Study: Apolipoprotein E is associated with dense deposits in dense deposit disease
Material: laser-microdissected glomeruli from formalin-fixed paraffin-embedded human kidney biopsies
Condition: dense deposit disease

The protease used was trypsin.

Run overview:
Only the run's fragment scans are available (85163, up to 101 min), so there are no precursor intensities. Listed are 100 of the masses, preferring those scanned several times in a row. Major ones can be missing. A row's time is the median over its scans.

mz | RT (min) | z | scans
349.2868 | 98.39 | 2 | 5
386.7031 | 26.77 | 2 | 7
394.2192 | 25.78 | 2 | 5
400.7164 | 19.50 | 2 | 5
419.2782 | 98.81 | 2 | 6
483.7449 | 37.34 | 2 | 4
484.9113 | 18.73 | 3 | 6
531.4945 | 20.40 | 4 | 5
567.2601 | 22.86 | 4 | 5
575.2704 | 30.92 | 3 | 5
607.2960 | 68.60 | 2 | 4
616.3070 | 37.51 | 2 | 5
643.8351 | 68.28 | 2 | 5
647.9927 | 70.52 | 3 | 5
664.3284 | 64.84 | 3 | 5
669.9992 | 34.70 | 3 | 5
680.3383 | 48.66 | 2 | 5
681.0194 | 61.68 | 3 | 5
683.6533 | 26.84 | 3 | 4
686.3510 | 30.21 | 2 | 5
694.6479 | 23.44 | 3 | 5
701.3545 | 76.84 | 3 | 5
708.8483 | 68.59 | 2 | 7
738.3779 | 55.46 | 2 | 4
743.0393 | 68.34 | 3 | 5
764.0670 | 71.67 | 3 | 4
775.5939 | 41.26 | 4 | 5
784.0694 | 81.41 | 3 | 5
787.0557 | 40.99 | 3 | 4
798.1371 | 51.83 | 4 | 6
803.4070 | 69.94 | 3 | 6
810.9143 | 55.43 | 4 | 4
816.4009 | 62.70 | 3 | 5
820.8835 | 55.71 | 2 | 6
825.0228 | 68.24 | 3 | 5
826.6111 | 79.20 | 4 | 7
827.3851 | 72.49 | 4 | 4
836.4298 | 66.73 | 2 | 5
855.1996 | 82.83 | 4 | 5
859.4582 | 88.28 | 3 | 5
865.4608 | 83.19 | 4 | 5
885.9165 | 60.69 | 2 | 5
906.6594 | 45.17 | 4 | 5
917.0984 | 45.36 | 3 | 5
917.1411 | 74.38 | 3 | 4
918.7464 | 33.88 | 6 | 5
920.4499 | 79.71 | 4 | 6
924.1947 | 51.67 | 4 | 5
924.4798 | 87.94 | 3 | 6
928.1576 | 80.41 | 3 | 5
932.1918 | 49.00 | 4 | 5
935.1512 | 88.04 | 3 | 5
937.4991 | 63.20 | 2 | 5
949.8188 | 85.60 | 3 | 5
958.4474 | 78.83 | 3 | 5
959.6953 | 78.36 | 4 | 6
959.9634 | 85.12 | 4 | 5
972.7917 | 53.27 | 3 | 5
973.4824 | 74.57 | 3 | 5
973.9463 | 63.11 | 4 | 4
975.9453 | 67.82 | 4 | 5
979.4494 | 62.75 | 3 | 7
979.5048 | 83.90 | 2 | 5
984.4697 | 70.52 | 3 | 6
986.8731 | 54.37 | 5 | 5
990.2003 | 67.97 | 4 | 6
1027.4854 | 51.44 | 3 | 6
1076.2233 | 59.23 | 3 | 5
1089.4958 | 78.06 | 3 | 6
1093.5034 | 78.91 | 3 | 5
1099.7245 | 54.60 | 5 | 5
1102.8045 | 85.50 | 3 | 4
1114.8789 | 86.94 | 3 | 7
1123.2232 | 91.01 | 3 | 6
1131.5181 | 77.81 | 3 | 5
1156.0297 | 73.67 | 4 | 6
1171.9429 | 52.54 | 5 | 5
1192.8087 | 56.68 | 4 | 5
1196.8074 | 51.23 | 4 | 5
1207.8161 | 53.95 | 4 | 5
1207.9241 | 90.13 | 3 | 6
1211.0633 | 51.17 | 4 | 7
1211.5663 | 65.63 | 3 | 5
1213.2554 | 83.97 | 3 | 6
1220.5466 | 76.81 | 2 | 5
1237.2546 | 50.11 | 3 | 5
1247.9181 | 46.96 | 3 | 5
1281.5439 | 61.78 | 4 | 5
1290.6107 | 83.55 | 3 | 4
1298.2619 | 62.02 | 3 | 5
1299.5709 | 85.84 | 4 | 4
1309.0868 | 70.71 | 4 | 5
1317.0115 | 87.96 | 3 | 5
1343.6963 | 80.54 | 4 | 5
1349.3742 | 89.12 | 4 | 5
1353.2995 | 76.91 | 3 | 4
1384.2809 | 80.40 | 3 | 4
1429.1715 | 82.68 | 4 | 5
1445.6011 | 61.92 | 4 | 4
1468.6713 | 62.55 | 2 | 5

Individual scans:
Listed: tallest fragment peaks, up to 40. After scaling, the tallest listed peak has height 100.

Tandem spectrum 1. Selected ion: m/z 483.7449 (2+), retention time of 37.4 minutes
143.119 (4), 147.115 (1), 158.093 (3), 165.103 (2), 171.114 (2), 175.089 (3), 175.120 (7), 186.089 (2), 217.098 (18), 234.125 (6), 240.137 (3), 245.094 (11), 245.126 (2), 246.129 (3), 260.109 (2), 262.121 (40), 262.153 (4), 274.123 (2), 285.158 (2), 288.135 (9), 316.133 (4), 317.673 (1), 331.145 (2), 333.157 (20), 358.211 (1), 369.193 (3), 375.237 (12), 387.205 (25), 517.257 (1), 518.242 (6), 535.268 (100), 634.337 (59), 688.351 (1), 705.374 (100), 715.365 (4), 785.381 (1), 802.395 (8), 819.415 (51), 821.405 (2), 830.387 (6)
Fragment matches: {"175.12": "y1", "262.15": "y2", "375.24": "y3", "535.27": "y4", "634.34": "y5", "317.67": "y5++", "705.37": "y6", "819.42": "y7", "262.12": "b2", "333.16": "b3", "158.09": "y1-NH3", "245.13": "y2-NH3", "358.21": "y3-NH3", "517.26": "y4-H2O", "518.24": "y4-NH3", "688.35": "y6-NH3", "802.40": "y7-NH3", "245.09": "b2-NH3", "316.13": "b3-NH3", "234.13": "a2", "143.12": "internal AV-CO", "171.11": "internal AV", "186.09": "internal NA", "246.13": "internal C(cam)L-CO", "260.11": "internal VC(cam)", "274.12": "internal C(cam)L", "285.16": "internal NAV", "331.15": "internal AVC(cam)"}
Possible sequences:
1. FNAVC(cam)LSR (prob. 0.99)
Protein: Agrin (AGRN, O00468)

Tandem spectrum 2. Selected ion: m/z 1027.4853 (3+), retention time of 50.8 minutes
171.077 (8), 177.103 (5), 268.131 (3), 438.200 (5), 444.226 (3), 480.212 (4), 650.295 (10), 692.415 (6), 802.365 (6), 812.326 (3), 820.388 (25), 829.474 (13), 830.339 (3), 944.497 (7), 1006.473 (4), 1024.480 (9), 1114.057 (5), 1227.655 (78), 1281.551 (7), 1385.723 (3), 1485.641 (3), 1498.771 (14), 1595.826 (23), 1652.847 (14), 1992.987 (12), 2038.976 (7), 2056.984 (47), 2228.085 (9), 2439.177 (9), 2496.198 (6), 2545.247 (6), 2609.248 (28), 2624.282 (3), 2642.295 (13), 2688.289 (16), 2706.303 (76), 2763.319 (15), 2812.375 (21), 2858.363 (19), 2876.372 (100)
Fragment matches: {"692.42": "y6", "829.47": "y7", "944.50": "y8", "1227.66": "y11", "1385.72": "y13", "1498.77": "y14", "1595.83": "y15", "1652.85": "y16", "2056.98": "y20", "1114.06": "y22++", "2439.18": "y24", "2496.20": "y25", "2609.25": "y26", "2706.30": "y27", "2763.32": "y28", "2876.37": "y29", "1024.48": "b11", "1485.64": "b16", "1992.99": "y20-CH4SO", "2038.98": "y20-H2O", "2545.25": "y26-CH4SO", "2642.30": "y27-CH4SO", "2688.29": "y27-H2O", "2812.38": "y29-CH4SO", "2858.36": "y29-H2O", "1006.47": "b11-H2O", "177.10": "a2", "171.08": "internal P(ox)G", "268.13": "internal P(ox)GP", "438.20": "internal P(ox)GPP(ox)G", "480.21": "internal PP(ox)GPD"}
Possible sequences:
1. GFP(ox)GPP(ox)GPDGLP(ox)GSM(ox)GPP(ox)GTPSVDHGFLVTR (prob. 0.65)
Protein: Collagen alpha-1(IV) chain (COL4A1, P02462), if the peptide is right

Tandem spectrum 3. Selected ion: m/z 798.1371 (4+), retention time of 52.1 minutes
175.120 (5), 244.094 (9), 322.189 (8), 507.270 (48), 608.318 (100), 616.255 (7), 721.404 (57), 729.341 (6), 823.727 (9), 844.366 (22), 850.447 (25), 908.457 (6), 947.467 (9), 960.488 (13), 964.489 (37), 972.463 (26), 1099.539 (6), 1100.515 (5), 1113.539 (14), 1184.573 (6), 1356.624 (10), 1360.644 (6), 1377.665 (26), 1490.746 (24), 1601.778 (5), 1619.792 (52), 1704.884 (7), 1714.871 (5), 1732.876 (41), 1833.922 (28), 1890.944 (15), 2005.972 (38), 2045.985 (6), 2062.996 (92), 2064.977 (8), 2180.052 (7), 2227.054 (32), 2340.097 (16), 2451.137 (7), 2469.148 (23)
Fragment matches: {"175.12": "y1", "322.19": "y2", "507.27": "y4", "608.32": "y5", "721.40": "y6", "850.45": "y7", "964.49": "y8", "1184.57": "y10", "1356.62": "y12", "616.26": "b5", "729.34": "b6", "844.37": "b7", "972.46": "b8", "1377.67": "b12", "1490.75": "b13", "1619.79": "b14", "1732.88": "b15", "1833.92": "b16", "1890.94": "b17", "2005.97": "b18", "2063.00": "b19", "1113.54": "b20++", "2340.10": "b21", "2469.15": "b22", "823.73": "b22+++", "947.47": "y8-NH3", "1360.64": "b12-NH3", "1601.78": "b14-H2O", "1714.87": "b15-H2O", "908.46": "b16-H2O++", "2045.99": "b19-NH3", "2451.14": "b22-H2O", "1704.88": "a15", "244.09": "internal NE"}
Possible sequences:
1. RPSC(cam)DIDKPPPNIELTGN(deam)GYNELTGQFR (prob. 0.98)
Protein: Complement component C7 (C7, P10643)

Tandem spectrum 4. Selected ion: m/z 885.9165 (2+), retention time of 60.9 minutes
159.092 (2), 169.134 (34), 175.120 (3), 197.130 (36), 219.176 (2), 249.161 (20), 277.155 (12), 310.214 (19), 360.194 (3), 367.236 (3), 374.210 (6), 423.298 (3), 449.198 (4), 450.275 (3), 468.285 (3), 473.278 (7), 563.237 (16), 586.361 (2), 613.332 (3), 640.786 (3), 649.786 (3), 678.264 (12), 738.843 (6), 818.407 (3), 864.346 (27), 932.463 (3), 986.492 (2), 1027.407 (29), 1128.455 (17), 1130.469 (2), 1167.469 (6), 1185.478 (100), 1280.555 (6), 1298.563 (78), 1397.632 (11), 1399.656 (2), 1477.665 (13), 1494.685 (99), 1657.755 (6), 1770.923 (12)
Fragment matches: {"175.12": "y1", "449.20": "y3", "563.24": "y4", "678.26": "y5", "864.35": "y6", "1027.41": "y7", "1128.46": "y8", "1185.48": "y9", "1298.56": "y10", "649.79": "y10++", "1397.63": "y11", "1494.69": "y12", "1657.76": "y13", "277.16": "b2", "374.21": "b3", "473.28": "b4", "586.36": "b5", "1167.47": "y9-H2O", "1280.56": "y10-H2O", "640.79": "y10-H2O++", "1477.67": "y12-NH3", "738.84": "y12-H2O++", "249.16": "a2", "169.13": "internal PV-CO", "197.13": "internal PV", "310.21": "internal PVL", "360.19": "internal YPV", "367.24": "internal PVLG", "468.29": "internal PVLGT", "159.09": "imm(W)"}
Possible sequences:
1. IYPVLGTYWDNC(cam)NR (prob. 0.99)
Protein: Tubulointerstitial nephritis antigen-like (TINAGL1, Q9GZM7)

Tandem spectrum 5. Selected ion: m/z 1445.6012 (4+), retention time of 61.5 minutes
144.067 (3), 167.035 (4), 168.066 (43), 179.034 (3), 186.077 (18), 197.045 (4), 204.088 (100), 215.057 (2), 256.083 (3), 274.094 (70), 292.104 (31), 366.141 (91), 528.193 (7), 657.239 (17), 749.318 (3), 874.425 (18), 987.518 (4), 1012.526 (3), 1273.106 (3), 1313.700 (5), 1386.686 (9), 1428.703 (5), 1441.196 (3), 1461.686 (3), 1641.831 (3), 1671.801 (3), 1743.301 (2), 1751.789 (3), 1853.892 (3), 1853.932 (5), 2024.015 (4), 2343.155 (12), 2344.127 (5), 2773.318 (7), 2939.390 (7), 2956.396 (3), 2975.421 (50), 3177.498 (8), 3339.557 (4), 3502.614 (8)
Fragment matches: {"874.43": "y8", "987.52": "y9", "1313.70": "y13", "1428.70": "y14", "1641.83": "y16", "1853.93": "y18", "2024.02": "y20", "1012.53": "y20++", "2343.16": "y23", "1273.11": "y25++", "749.32": "b7", "144.07": "HexNAc fragment oxonium", "168.07": "HexNAc-2H2O oxonium", "186.08": "HexNAc-H2O oxonium", "204.09": "HexNAc oxonium", "274.09": "NeuAc-H2O oxonium", "292.10": "NeuAc oxonium", "366.14": "HexHexNAc oxonium", "528.19": "Hex2HexNAc oxonium", "657.24": "HexHexNAcNeuAc oxonium", "1386.69": "Y0++", "1751.79": "Y4++", "2975.42": "Y1", "3502.61": "Y4"}
Possible sequences:
1. N(HexNAc5Hex6Fuc1NeuAc3)ISDGFDGIPDNVDAALALPAHSYSGR (prob. 0.90)
Protein: Vitronectin (VTN, P04004)

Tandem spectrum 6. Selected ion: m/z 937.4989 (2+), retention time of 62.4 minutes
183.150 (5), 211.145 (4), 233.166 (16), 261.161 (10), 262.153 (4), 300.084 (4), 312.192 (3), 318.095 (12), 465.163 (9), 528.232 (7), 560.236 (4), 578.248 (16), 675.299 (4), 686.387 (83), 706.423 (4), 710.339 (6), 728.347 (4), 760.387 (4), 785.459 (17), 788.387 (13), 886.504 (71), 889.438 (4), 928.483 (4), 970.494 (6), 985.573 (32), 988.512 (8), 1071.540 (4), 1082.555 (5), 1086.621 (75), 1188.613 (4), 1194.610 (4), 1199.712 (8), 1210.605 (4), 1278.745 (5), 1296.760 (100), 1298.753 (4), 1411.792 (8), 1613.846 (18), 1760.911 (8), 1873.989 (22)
Fragment matches: {"262.15": "y2", "686.39": "y6", "785.46": "y7", "886.50": "y8", "985.57": "y9", "1086.62": "y10", "1199.71": "y11", "1296.76": "y12", "1411.79": "y13", "1613.85": "y15", "1760.91": "y16", "261.16": "b2", "578.25": "b5", "675.30": "b6", "788.39": "b7", "889.44": "b8", "988.51": "b9", "1188.61": "b11", "1278.75": "y12-H2O", "560.24": "b5-H2O", "970.49": "b9-H2O", "1071.54": "b10-H2O", "233.17": "a2", "760.39": "a7", "1873.99": "precursor", "183.15": "internal PI-CO", "211.15": "internal PI", "300.08": "internal DSD-H2O", "312.19": "internal PIT", "318.10": "internal DSD", "465.16": "internal FDSD"}
Possible sequences:
1. LFDSDPITVTVPVEVSR (prob. 0.99)
Protein: Clusterin (CLU, P10909)

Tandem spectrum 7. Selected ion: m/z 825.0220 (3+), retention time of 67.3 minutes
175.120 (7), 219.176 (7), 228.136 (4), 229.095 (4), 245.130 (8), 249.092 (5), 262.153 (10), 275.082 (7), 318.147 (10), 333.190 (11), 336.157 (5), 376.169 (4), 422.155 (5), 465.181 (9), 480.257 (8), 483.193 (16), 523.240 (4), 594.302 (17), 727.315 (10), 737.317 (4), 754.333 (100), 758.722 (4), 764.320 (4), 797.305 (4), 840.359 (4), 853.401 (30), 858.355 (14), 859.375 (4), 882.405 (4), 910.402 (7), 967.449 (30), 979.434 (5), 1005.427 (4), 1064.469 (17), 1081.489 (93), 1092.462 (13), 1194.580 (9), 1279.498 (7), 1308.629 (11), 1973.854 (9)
Fragment matches: {"175.12": "y1", "262.15": "y2", "333.19": "y3", "480.26": "y4", "594.30": "y5", "754.33": "y6", "853.40": "y7", "967.45": "y8", "1081.49": "y9", "1194.58": "y10", "1308.63": "y11", "336.16": "b3", "483.19": "b4", "727.32": "b6", "858.36": "b7", "1005.43": "b8", "1279.50": "b10", "1064.47": "y9-NH3", "1973.85": "y16-NH3", "318.15": "b3-H2O", "465.18": "b4-H2O", "228.14": "internal NI", "229.10": "internal NN", "245.13": "internal PF", "249.09": "internal TM(ox)", "275.08": "internal C(cam)N", "376.17": "internal PFM", "523.24": "internal PFMF"}
Possible sequences:
1. FSTM(ox)PFMFC(cam)NINNVC(cam)NFASR (prob. 0.99)
Protein: Collagen alpha-5(IV) chain (COL4A5, P29400)

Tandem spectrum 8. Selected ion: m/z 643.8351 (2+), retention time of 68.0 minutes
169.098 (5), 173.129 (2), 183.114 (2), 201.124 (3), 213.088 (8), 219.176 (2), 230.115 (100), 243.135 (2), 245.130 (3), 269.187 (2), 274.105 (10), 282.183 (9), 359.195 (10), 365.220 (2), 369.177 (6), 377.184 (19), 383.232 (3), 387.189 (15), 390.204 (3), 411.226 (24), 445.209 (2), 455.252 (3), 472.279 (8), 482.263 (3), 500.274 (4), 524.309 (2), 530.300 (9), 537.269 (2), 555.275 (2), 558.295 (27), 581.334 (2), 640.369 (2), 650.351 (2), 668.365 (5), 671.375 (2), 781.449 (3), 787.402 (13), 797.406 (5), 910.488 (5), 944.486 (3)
Fragment matches: {"230.12": "y2", "377.18": "y3", "787.40": "y7", "201.12": "b2", "387.19": "b4", "500.27": "b5", "668.37": "b7", "781.45": "b8", "910.49": "b9", "213.09": "y2-NH3", "183.11": "b2-H2O", "369.18": "b4-H2O", "482.26": "b5-H2O", "650.35": "b7-H2O", "173.13": "a2", "359.20": "a4", "472.28": "a5", "640.37": "a7", "169.10": "internal PA", "243.14": "internal LE", "245.13": "internal FP", "274.11": "internal SEG", "282.18": "internal LPA", "390.20": "internal LEF", "411.23": "internal PALE", "558.30": "internal PALEF"}
Possible sequences:
1. ISEGLPALEFPN (prob. 0.99)
Protein: Complement component C9 (C9, P02748)

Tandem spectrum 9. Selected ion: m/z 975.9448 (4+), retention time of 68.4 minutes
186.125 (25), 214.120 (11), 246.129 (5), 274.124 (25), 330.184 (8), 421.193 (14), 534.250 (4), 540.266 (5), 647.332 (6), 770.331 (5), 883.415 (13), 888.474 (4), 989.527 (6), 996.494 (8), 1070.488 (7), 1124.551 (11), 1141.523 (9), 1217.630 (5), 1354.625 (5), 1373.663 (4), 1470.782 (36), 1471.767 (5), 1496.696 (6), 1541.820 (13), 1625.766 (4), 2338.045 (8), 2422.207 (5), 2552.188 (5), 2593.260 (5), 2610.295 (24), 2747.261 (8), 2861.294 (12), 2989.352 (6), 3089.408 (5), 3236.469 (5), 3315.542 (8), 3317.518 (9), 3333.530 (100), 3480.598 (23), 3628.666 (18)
Fragment matches: {"770.33": "y6", "883.42": "y7", "996.49": "y8", "1124.55": "y9", "1625.77": "y14", "2552.19": "y23", "2861.29": "y26", "3089.41": "y28", "3236.47": "y29", "3333.53": "y30", "3480.60": "y31", "274.12": "b2", "421.19": "b3", "3315.54": "y30-H2O", "246.13": "a2"}
Possible sequences:
1. LC(cam)FFPFVEN(deam)GHSESSGQTHLEGDTVQIIC(cam)NTGYR (prob. 0.75)
Protein: Complement factor H-related protein 1 (CFHR1, Q03591) (or a close relative), if the peptide is right

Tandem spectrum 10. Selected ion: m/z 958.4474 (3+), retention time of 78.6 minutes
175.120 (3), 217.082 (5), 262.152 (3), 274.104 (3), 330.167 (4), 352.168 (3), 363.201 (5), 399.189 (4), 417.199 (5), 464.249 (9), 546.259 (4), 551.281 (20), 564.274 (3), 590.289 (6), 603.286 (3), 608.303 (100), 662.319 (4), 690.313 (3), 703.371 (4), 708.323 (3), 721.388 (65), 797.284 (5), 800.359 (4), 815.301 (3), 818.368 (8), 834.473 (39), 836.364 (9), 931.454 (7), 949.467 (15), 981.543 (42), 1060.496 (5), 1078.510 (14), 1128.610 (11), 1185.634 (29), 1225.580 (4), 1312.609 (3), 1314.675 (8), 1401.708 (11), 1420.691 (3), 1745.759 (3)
Fragment matches: {"175.12": "y1", "262.15": "y2", "363.20": "y3", "464.25": "y4", "551.28": "y5", "608.30": "y6", "721.39": "y7", "834.47": "y8", "981.54": "y9", "1128.61": "y10", "1185.63": "y11", "1314.68": "y12", "1401.71": "y13", "217.08": "b2", "330.17": "b3", "417.20": "b4", "564.27": "b5", "708.32": "b7", "949.47": "b9", "1078.51": "b10", "1225.58": "b11", "1312.61": "b12", "590.29": "y6-H2O", "703.37": "y7-H2O", "399.19": "b4-H2O", "546.26": "b5-H2O", "603.29": "b6-H2O", "690.31": "b7-H2O", "818.37": "b8-H2O", "931.45": "b9-H2O", "1060.50": "b10-H2O", "274.10": "internal SEG", "352.17": "internal GFF"}
Possible sequences:
1. TDLSFGSQIEFSC(cam)SEGFFLIGSTTSR (prob. 0.99)
Protein: C4b-binding protein alpha chain (C4BPA, P04003)

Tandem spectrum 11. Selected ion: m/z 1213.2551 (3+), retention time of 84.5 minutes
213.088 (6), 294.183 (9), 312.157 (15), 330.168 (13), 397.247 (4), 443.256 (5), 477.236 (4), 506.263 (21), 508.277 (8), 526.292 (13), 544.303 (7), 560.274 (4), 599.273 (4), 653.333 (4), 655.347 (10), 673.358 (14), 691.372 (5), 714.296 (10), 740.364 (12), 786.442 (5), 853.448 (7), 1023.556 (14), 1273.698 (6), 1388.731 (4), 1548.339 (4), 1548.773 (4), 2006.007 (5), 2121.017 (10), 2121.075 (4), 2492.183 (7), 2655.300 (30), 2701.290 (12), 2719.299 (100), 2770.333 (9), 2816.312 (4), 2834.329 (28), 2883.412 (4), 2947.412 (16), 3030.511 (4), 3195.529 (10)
Fragment matches: {"294.18": "y2", "506.26": "y4", "653.33": "y5", "740.36": "y6", "853.45": "y7", "1023.56": "y9", "1273.70": "y11", "1388.73": "y12", "2006.01": "y17", "2121.02": "y18", "2719.30": "y24", "2834.33": "y25", "2947.41": "y26", "3195.53": "y28", "330.17": "b3", "443.26": "b4", "544.30": "b5", "691.37": "b6", "2655.30": "y24-CH4SO", "2701.29": "y24-H2O", "2770.33": "y25-CH4SO", "2816.31": "y25-H2O", "2883.41": "y26-CH4SO", "213.09": "b2-H2O", "312.16": "b3-H2O", "526.29": "b5-H2O", "673.36": "b6-H2O", "786.44": "b7-H2O", "477.24": "internal TFID", "599.27": "internal PEGSEV"}
Possible sequences:
1. ETVLTFIDPEGSEVDM(ox)VEEIDHIGIISFPDFK (prob. 0.99)
Protein: Complement C5 (C5, P01031)

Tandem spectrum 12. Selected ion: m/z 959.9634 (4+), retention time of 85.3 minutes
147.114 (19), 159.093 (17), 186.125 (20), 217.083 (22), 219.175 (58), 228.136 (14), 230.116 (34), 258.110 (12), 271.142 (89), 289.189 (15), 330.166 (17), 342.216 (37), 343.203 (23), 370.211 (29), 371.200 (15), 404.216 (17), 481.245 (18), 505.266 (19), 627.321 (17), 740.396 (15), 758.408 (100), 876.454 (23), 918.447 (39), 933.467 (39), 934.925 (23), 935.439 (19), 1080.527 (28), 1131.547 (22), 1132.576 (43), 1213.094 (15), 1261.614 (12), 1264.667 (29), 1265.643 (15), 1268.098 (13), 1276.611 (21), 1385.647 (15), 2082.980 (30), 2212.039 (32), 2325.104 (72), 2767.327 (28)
Fragment matches: {"147.11": "y1", "289.19": "y3", "404.22": "y4", "505.27": "y5", "758.41": "y8", "918.45": "y9", "1132.58": "y11", "1261.61": "y12", "934.93": "y17++", "2082.98": "y19", "2212.04": "y20", "2325.10": "y21", "1276.61": "y23++", "271.14": "b3", "370.21": "b4", "627.32": "b6", "740.40": "b7", "371.20": "y8-NH3++", "1268.10": "y23-NH3++", "481.25": "b5-NH3", "342.22": "a4", "217.08": "internal SE", "228.14": "internal VQ", "230.12": "internal QE-CO", "258.11": "internal QE", "330.17": "internal ELS"}
Possible sequences:
1. VGNVQELSELSEQVLETLHDAM(ox)HETLC(cam)PGVTDAAK (prob. 0.98)
Protein: Collagen alpha-3(VI) chain (COL6A3, P12111)

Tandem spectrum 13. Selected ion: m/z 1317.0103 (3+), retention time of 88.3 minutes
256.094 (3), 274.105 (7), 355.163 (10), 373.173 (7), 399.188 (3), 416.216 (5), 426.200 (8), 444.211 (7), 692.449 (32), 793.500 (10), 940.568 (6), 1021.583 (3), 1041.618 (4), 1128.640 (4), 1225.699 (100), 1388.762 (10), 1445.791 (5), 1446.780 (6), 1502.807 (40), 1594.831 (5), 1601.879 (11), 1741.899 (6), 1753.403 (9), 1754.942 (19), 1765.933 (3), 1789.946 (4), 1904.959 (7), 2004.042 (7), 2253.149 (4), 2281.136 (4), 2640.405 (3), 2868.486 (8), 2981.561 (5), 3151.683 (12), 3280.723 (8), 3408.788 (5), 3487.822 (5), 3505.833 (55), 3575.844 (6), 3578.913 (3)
Fragment matches: {"692.45": "y6", "793.50": "y7", "940.57": "y8", "1041.62": "y9", "1128.64": "y10", "1225.70": "y11", "1388.76": "y12", "1445.79": "y13", "1502.81": "y14", "1601.88": "y15", "2868.49": "y25", "2981.56": "y26", "3151.68": "y28", "3280.72": "y29", "3408.79": "y31", "3505.83": "y32", "274.11": "b3", "373.17": "b4", "444.21": "b5", "3487.82": "y32-H2O", "256.09": "b3-H2O", "355.16": "b4-H2O", "426.20": "b5-H2O", "1446.78": "b15-H2O", "416.22": "a5"}
Possible sequences:
1. GDTVAPGAEGLLNLRPDDFVFYVGGYPSTFTPPPLLR (prob. 0.99)
Protein: Laminin subunit alpha-5 (LAMA5, O15230)

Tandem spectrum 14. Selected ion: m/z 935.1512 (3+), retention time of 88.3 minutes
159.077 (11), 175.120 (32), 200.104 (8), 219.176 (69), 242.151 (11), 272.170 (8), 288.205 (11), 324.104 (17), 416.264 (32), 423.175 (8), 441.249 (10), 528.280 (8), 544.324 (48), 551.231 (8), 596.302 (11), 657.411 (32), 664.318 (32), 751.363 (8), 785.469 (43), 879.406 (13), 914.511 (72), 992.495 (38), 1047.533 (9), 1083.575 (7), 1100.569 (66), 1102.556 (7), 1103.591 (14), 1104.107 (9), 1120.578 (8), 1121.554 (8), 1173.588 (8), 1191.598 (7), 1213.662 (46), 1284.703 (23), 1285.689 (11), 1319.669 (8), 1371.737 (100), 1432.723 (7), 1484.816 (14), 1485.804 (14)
Fragment matches: {"175.12": "y1", "288.21": "y2", "416.26": "y3", "544.32": "y4", "657.41": "y5", "785.47": "y6", "914.51": "y7", "1100.57": "y8", "1213.66": "y9", "1284.70": "y10", "1371.74": "y11", "1484.82": "y12", "324.10": "b2", "423.18": "b3", "551.23": "b4", "664.32": "b5", "879.41": "b7", "992.50": "b8", "1191.60": "b10", "1432.72": "b12", "1102.56": "b9-H2O", "1173.59": "b10-H2O", "159.08": "internal SA", "200.10": "internal QA", "242.15": "internal QL", "441.25": "internal QIQA"}
Possible sequences:
1. YC(cam)VQLSQIQAQISALE(cam)EQLQQIR (prob. 0.90)
Protein: Keratin, type I cytoskeletal 10 (KRT10, P13645) (or a close relative), a common contaminant

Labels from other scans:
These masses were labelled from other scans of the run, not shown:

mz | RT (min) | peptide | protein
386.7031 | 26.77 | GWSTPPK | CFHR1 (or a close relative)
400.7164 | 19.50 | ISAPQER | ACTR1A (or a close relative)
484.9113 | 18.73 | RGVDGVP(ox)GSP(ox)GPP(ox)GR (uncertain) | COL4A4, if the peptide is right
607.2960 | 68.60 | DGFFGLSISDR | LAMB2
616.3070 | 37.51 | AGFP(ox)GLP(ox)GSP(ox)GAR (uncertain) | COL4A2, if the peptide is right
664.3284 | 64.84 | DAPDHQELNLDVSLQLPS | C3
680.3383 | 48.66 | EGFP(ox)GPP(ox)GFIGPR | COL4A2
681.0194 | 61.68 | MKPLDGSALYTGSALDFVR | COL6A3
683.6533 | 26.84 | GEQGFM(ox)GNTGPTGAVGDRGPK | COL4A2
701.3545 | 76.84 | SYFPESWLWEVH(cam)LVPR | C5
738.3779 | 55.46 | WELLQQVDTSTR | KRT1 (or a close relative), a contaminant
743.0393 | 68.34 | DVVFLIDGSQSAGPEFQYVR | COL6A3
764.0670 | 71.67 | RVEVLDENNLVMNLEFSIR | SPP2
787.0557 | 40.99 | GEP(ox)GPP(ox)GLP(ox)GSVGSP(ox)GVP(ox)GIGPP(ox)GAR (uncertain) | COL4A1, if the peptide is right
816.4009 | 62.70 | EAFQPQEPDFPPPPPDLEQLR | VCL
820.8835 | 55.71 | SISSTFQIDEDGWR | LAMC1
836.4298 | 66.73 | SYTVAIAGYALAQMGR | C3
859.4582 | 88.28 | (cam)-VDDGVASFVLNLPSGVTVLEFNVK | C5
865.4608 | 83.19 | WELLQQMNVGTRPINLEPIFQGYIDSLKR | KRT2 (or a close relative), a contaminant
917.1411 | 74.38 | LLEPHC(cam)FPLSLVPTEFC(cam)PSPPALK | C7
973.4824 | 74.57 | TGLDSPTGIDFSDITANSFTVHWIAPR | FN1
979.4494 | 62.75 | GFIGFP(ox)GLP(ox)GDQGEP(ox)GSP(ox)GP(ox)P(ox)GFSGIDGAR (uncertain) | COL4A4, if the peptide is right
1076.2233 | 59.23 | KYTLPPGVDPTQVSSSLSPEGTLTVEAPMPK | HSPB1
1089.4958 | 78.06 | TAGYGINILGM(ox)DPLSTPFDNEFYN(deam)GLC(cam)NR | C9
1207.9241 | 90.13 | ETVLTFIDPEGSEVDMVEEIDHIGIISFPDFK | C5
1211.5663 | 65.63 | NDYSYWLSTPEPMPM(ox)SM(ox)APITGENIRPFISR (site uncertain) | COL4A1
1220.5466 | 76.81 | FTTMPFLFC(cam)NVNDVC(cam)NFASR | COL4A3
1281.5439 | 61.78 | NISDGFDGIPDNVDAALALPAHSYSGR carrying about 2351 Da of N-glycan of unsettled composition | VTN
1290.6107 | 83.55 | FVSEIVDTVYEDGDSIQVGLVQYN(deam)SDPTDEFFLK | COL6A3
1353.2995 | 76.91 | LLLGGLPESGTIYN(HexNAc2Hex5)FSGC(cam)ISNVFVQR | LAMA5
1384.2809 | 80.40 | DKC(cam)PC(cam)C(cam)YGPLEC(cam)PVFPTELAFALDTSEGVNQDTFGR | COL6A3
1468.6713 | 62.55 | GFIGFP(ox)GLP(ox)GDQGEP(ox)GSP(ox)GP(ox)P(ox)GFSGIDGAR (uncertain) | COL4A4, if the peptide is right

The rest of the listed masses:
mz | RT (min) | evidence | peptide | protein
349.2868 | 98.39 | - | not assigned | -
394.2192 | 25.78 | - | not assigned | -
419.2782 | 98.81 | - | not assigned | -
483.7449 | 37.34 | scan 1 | FNAVC(cam)LSR | AGRN
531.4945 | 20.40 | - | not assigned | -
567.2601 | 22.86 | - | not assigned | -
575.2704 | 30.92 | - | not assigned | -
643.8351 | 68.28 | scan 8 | ISEGLPALEFPN | C9
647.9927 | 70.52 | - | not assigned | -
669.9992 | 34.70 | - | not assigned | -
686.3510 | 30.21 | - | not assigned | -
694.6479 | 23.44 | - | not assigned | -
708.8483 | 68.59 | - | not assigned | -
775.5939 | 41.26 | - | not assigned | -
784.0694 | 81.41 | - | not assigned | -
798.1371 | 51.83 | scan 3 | RPSC(cam)DIDKPPPNIELTGN(deam)GYNELTGQFR | C7
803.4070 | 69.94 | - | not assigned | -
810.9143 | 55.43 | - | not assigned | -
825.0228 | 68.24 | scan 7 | FSTM(ox)PFMFC(cam)NINNVC(cam)NFASR | COL4A5
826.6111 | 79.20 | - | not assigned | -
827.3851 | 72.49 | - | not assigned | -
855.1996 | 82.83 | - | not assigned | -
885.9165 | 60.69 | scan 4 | IYPVLGTYWDNC(cam)NR | TINAGL1
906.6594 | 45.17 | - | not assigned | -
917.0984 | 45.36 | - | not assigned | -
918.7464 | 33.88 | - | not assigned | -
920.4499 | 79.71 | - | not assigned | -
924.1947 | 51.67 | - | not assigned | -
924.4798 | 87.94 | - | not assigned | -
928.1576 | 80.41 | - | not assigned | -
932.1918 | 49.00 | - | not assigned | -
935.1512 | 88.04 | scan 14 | YC(cam)VQLSQIQAQISALE(cam)EQLQQIR | KRT10 (or a close relative), a contaminant
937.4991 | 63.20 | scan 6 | LFDSDPITVTVPVEVSR | CLU
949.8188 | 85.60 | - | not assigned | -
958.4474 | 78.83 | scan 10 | TDLSFGSQIEFSC(cam)SEGFFLIGSTTSR | C4BPA
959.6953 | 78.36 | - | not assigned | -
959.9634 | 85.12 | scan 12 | VGNVQELSELSEQVLETLHDAM(ox)HETLC(cam)PGVTDAAK | COL6A3
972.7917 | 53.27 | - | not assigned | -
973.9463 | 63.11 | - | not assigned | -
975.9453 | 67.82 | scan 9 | LC(cam)FFPFVEN(deam)GHSESSGQTHLEGDTVQIIC(cam)NTGYR (uncertain) | CFHR1 (or a close relative), if the peptide is right
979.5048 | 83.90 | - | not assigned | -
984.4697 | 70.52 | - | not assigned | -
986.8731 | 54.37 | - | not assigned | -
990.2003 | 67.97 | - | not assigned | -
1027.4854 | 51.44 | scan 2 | GFP(ox)GPP(ox)GPDGLP(ox)GSM(ox)GPP(ox)GTPSVDHGFLVTR (uncertain) | COL4A1, if the peptide is right
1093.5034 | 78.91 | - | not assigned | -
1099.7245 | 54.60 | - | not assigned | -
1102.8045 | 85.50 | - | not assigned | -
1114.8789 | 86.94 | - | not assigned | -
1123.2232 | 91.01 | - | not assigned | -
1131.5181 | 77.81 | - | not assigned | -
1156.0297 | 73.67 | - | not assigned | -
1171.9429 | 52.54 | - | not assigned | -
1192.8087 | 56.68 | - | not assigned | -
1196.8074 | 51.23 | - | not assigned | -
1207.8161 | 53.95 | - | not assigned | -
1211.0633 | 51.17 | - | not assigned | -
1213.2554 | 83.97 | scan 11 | ETVLTFIDPEGSEVDM(ox)VEEIDHIGIISFPDFK | C5
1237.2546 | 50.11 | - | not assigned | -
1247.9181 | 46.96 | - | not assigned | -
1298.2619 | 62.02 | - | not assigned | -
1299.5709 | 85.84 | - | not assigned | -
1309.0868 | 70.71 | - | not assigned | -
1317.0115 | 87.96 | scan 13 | GDTVAPGAEGLLNLRPDDFVFYVGGYPSTFTPPPLLR | LAMA5
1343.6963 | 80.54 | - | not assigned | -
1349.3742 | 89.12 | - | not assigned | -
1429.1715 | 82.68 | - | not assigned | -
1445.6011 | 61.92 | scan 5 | N(HexNAc5Hex6Fuc1NeuAc3)ISDGFDGIPDNVDAALALPAHSYSGR | VTN

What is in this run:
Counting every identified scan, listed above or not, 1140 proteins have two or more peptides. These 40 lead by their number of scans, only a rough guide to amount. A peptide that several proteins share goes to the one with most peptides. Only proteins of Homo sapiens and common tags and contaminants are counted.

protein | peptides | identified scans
Complement C3 (C3, P01024) | 196 | 681
Basement membrane-specific heparan sulfate proteoglycan core protein (HSPG2, P98160) | 188 | 462
Complement C5 (C5, P01031) | 143 | 400
Collagen alpha-3(VI) chain (COL6A3, P12111) | 145 | 361
Myosin-9 (MYH9, P35579) | 161 | 346
Laminin subunit alpha-5 (LAMA5, O15230) | 142 | 334
Complement component C9 (C9, P02748) | 85 | 311
Keratin, type II cytoskeletal 1 (KRT1, P04264), a common contaminant | 126 | 307
Filamin-A (FLNA, P21333) | 132 | 260
Laminin subunit beta-2 (LAMB2, P55268) | 106 | 255
Actin, cytoplasmic 2 (ACTG1, P63261) | 65 | 242
Fibronectin (FN1, P02751) | 109 | 227
Keratin, type I cytoskeletal 9 (KRT9, P35527), a common contaminant | 84 | 224
Vitronectin (VTN, P04004) | 48 | 222
Albumin (ALB, P02768) | 75 | 220
Alpha-actinin-4 (ACTN4, O43707) | 77 | 209
Vimentin (VIM, P08670) | 58 | 208
Talin-1 (TLN1, Q9Y490) | 120 | 202
Plectin (PLEC, Q15149) | 177 | 201
Laminin subunit gamma-1 (LAMC1, P11047) | 86 | 201
Complement component C6 (C6, P13671) | 66 | 185
Fibrillin-1 (FBN1, P35555) | 91 | 180
Keratin, type I cytoskeletal 10 (KRT10, P13645), a common contaminant | 70 | 180
Complement component C7 (C7, P10643) | 64 | 174
Complement C4-A (C4A, P0C0L4) | 78 | 165
Clusterin (CLU, P10909) | 50 | 159
Complement factor H-related protein 5 (CFHR5, Q9BXR6) | 61 | 158
Neuroblast differentiation-associated protein AHNAK (AHNAK, Q09666) | 135 | 152
Nidogen-1 (NID1, P14543) | 60 | 143
Apolipoprotein E (APOE, P02649) | 46 | 140
Collagen alpha-2(IV) chain (COL4A2, P08572) | 41 | 134
C4b-binding protein alpha chain (C4BPA, P04003) | 53 | 132
Agrin (AGRN, O00468) | 73 | 131
Keratin, type II cytoskeletal 2 epidermal (KRT2, P35908), a common contaminant | 61 | 128
Spectrin alpha chain, non-erythrocytic 1 (SPTAN1, Q13813) | 106 | 127
Vinculin (VCL, P18206) | 70 | 120
Prelamin-A/C (LMNA, P02545) | 53 | 115
Collagen alpha-4(IV) chain (COL4A4, P53420) | 40 | 115
Collagen alpha-3(IV) chain (COL4A3, Q01955) | 28 | 112
Complement factor H (CFH, P08603) | 56 | 109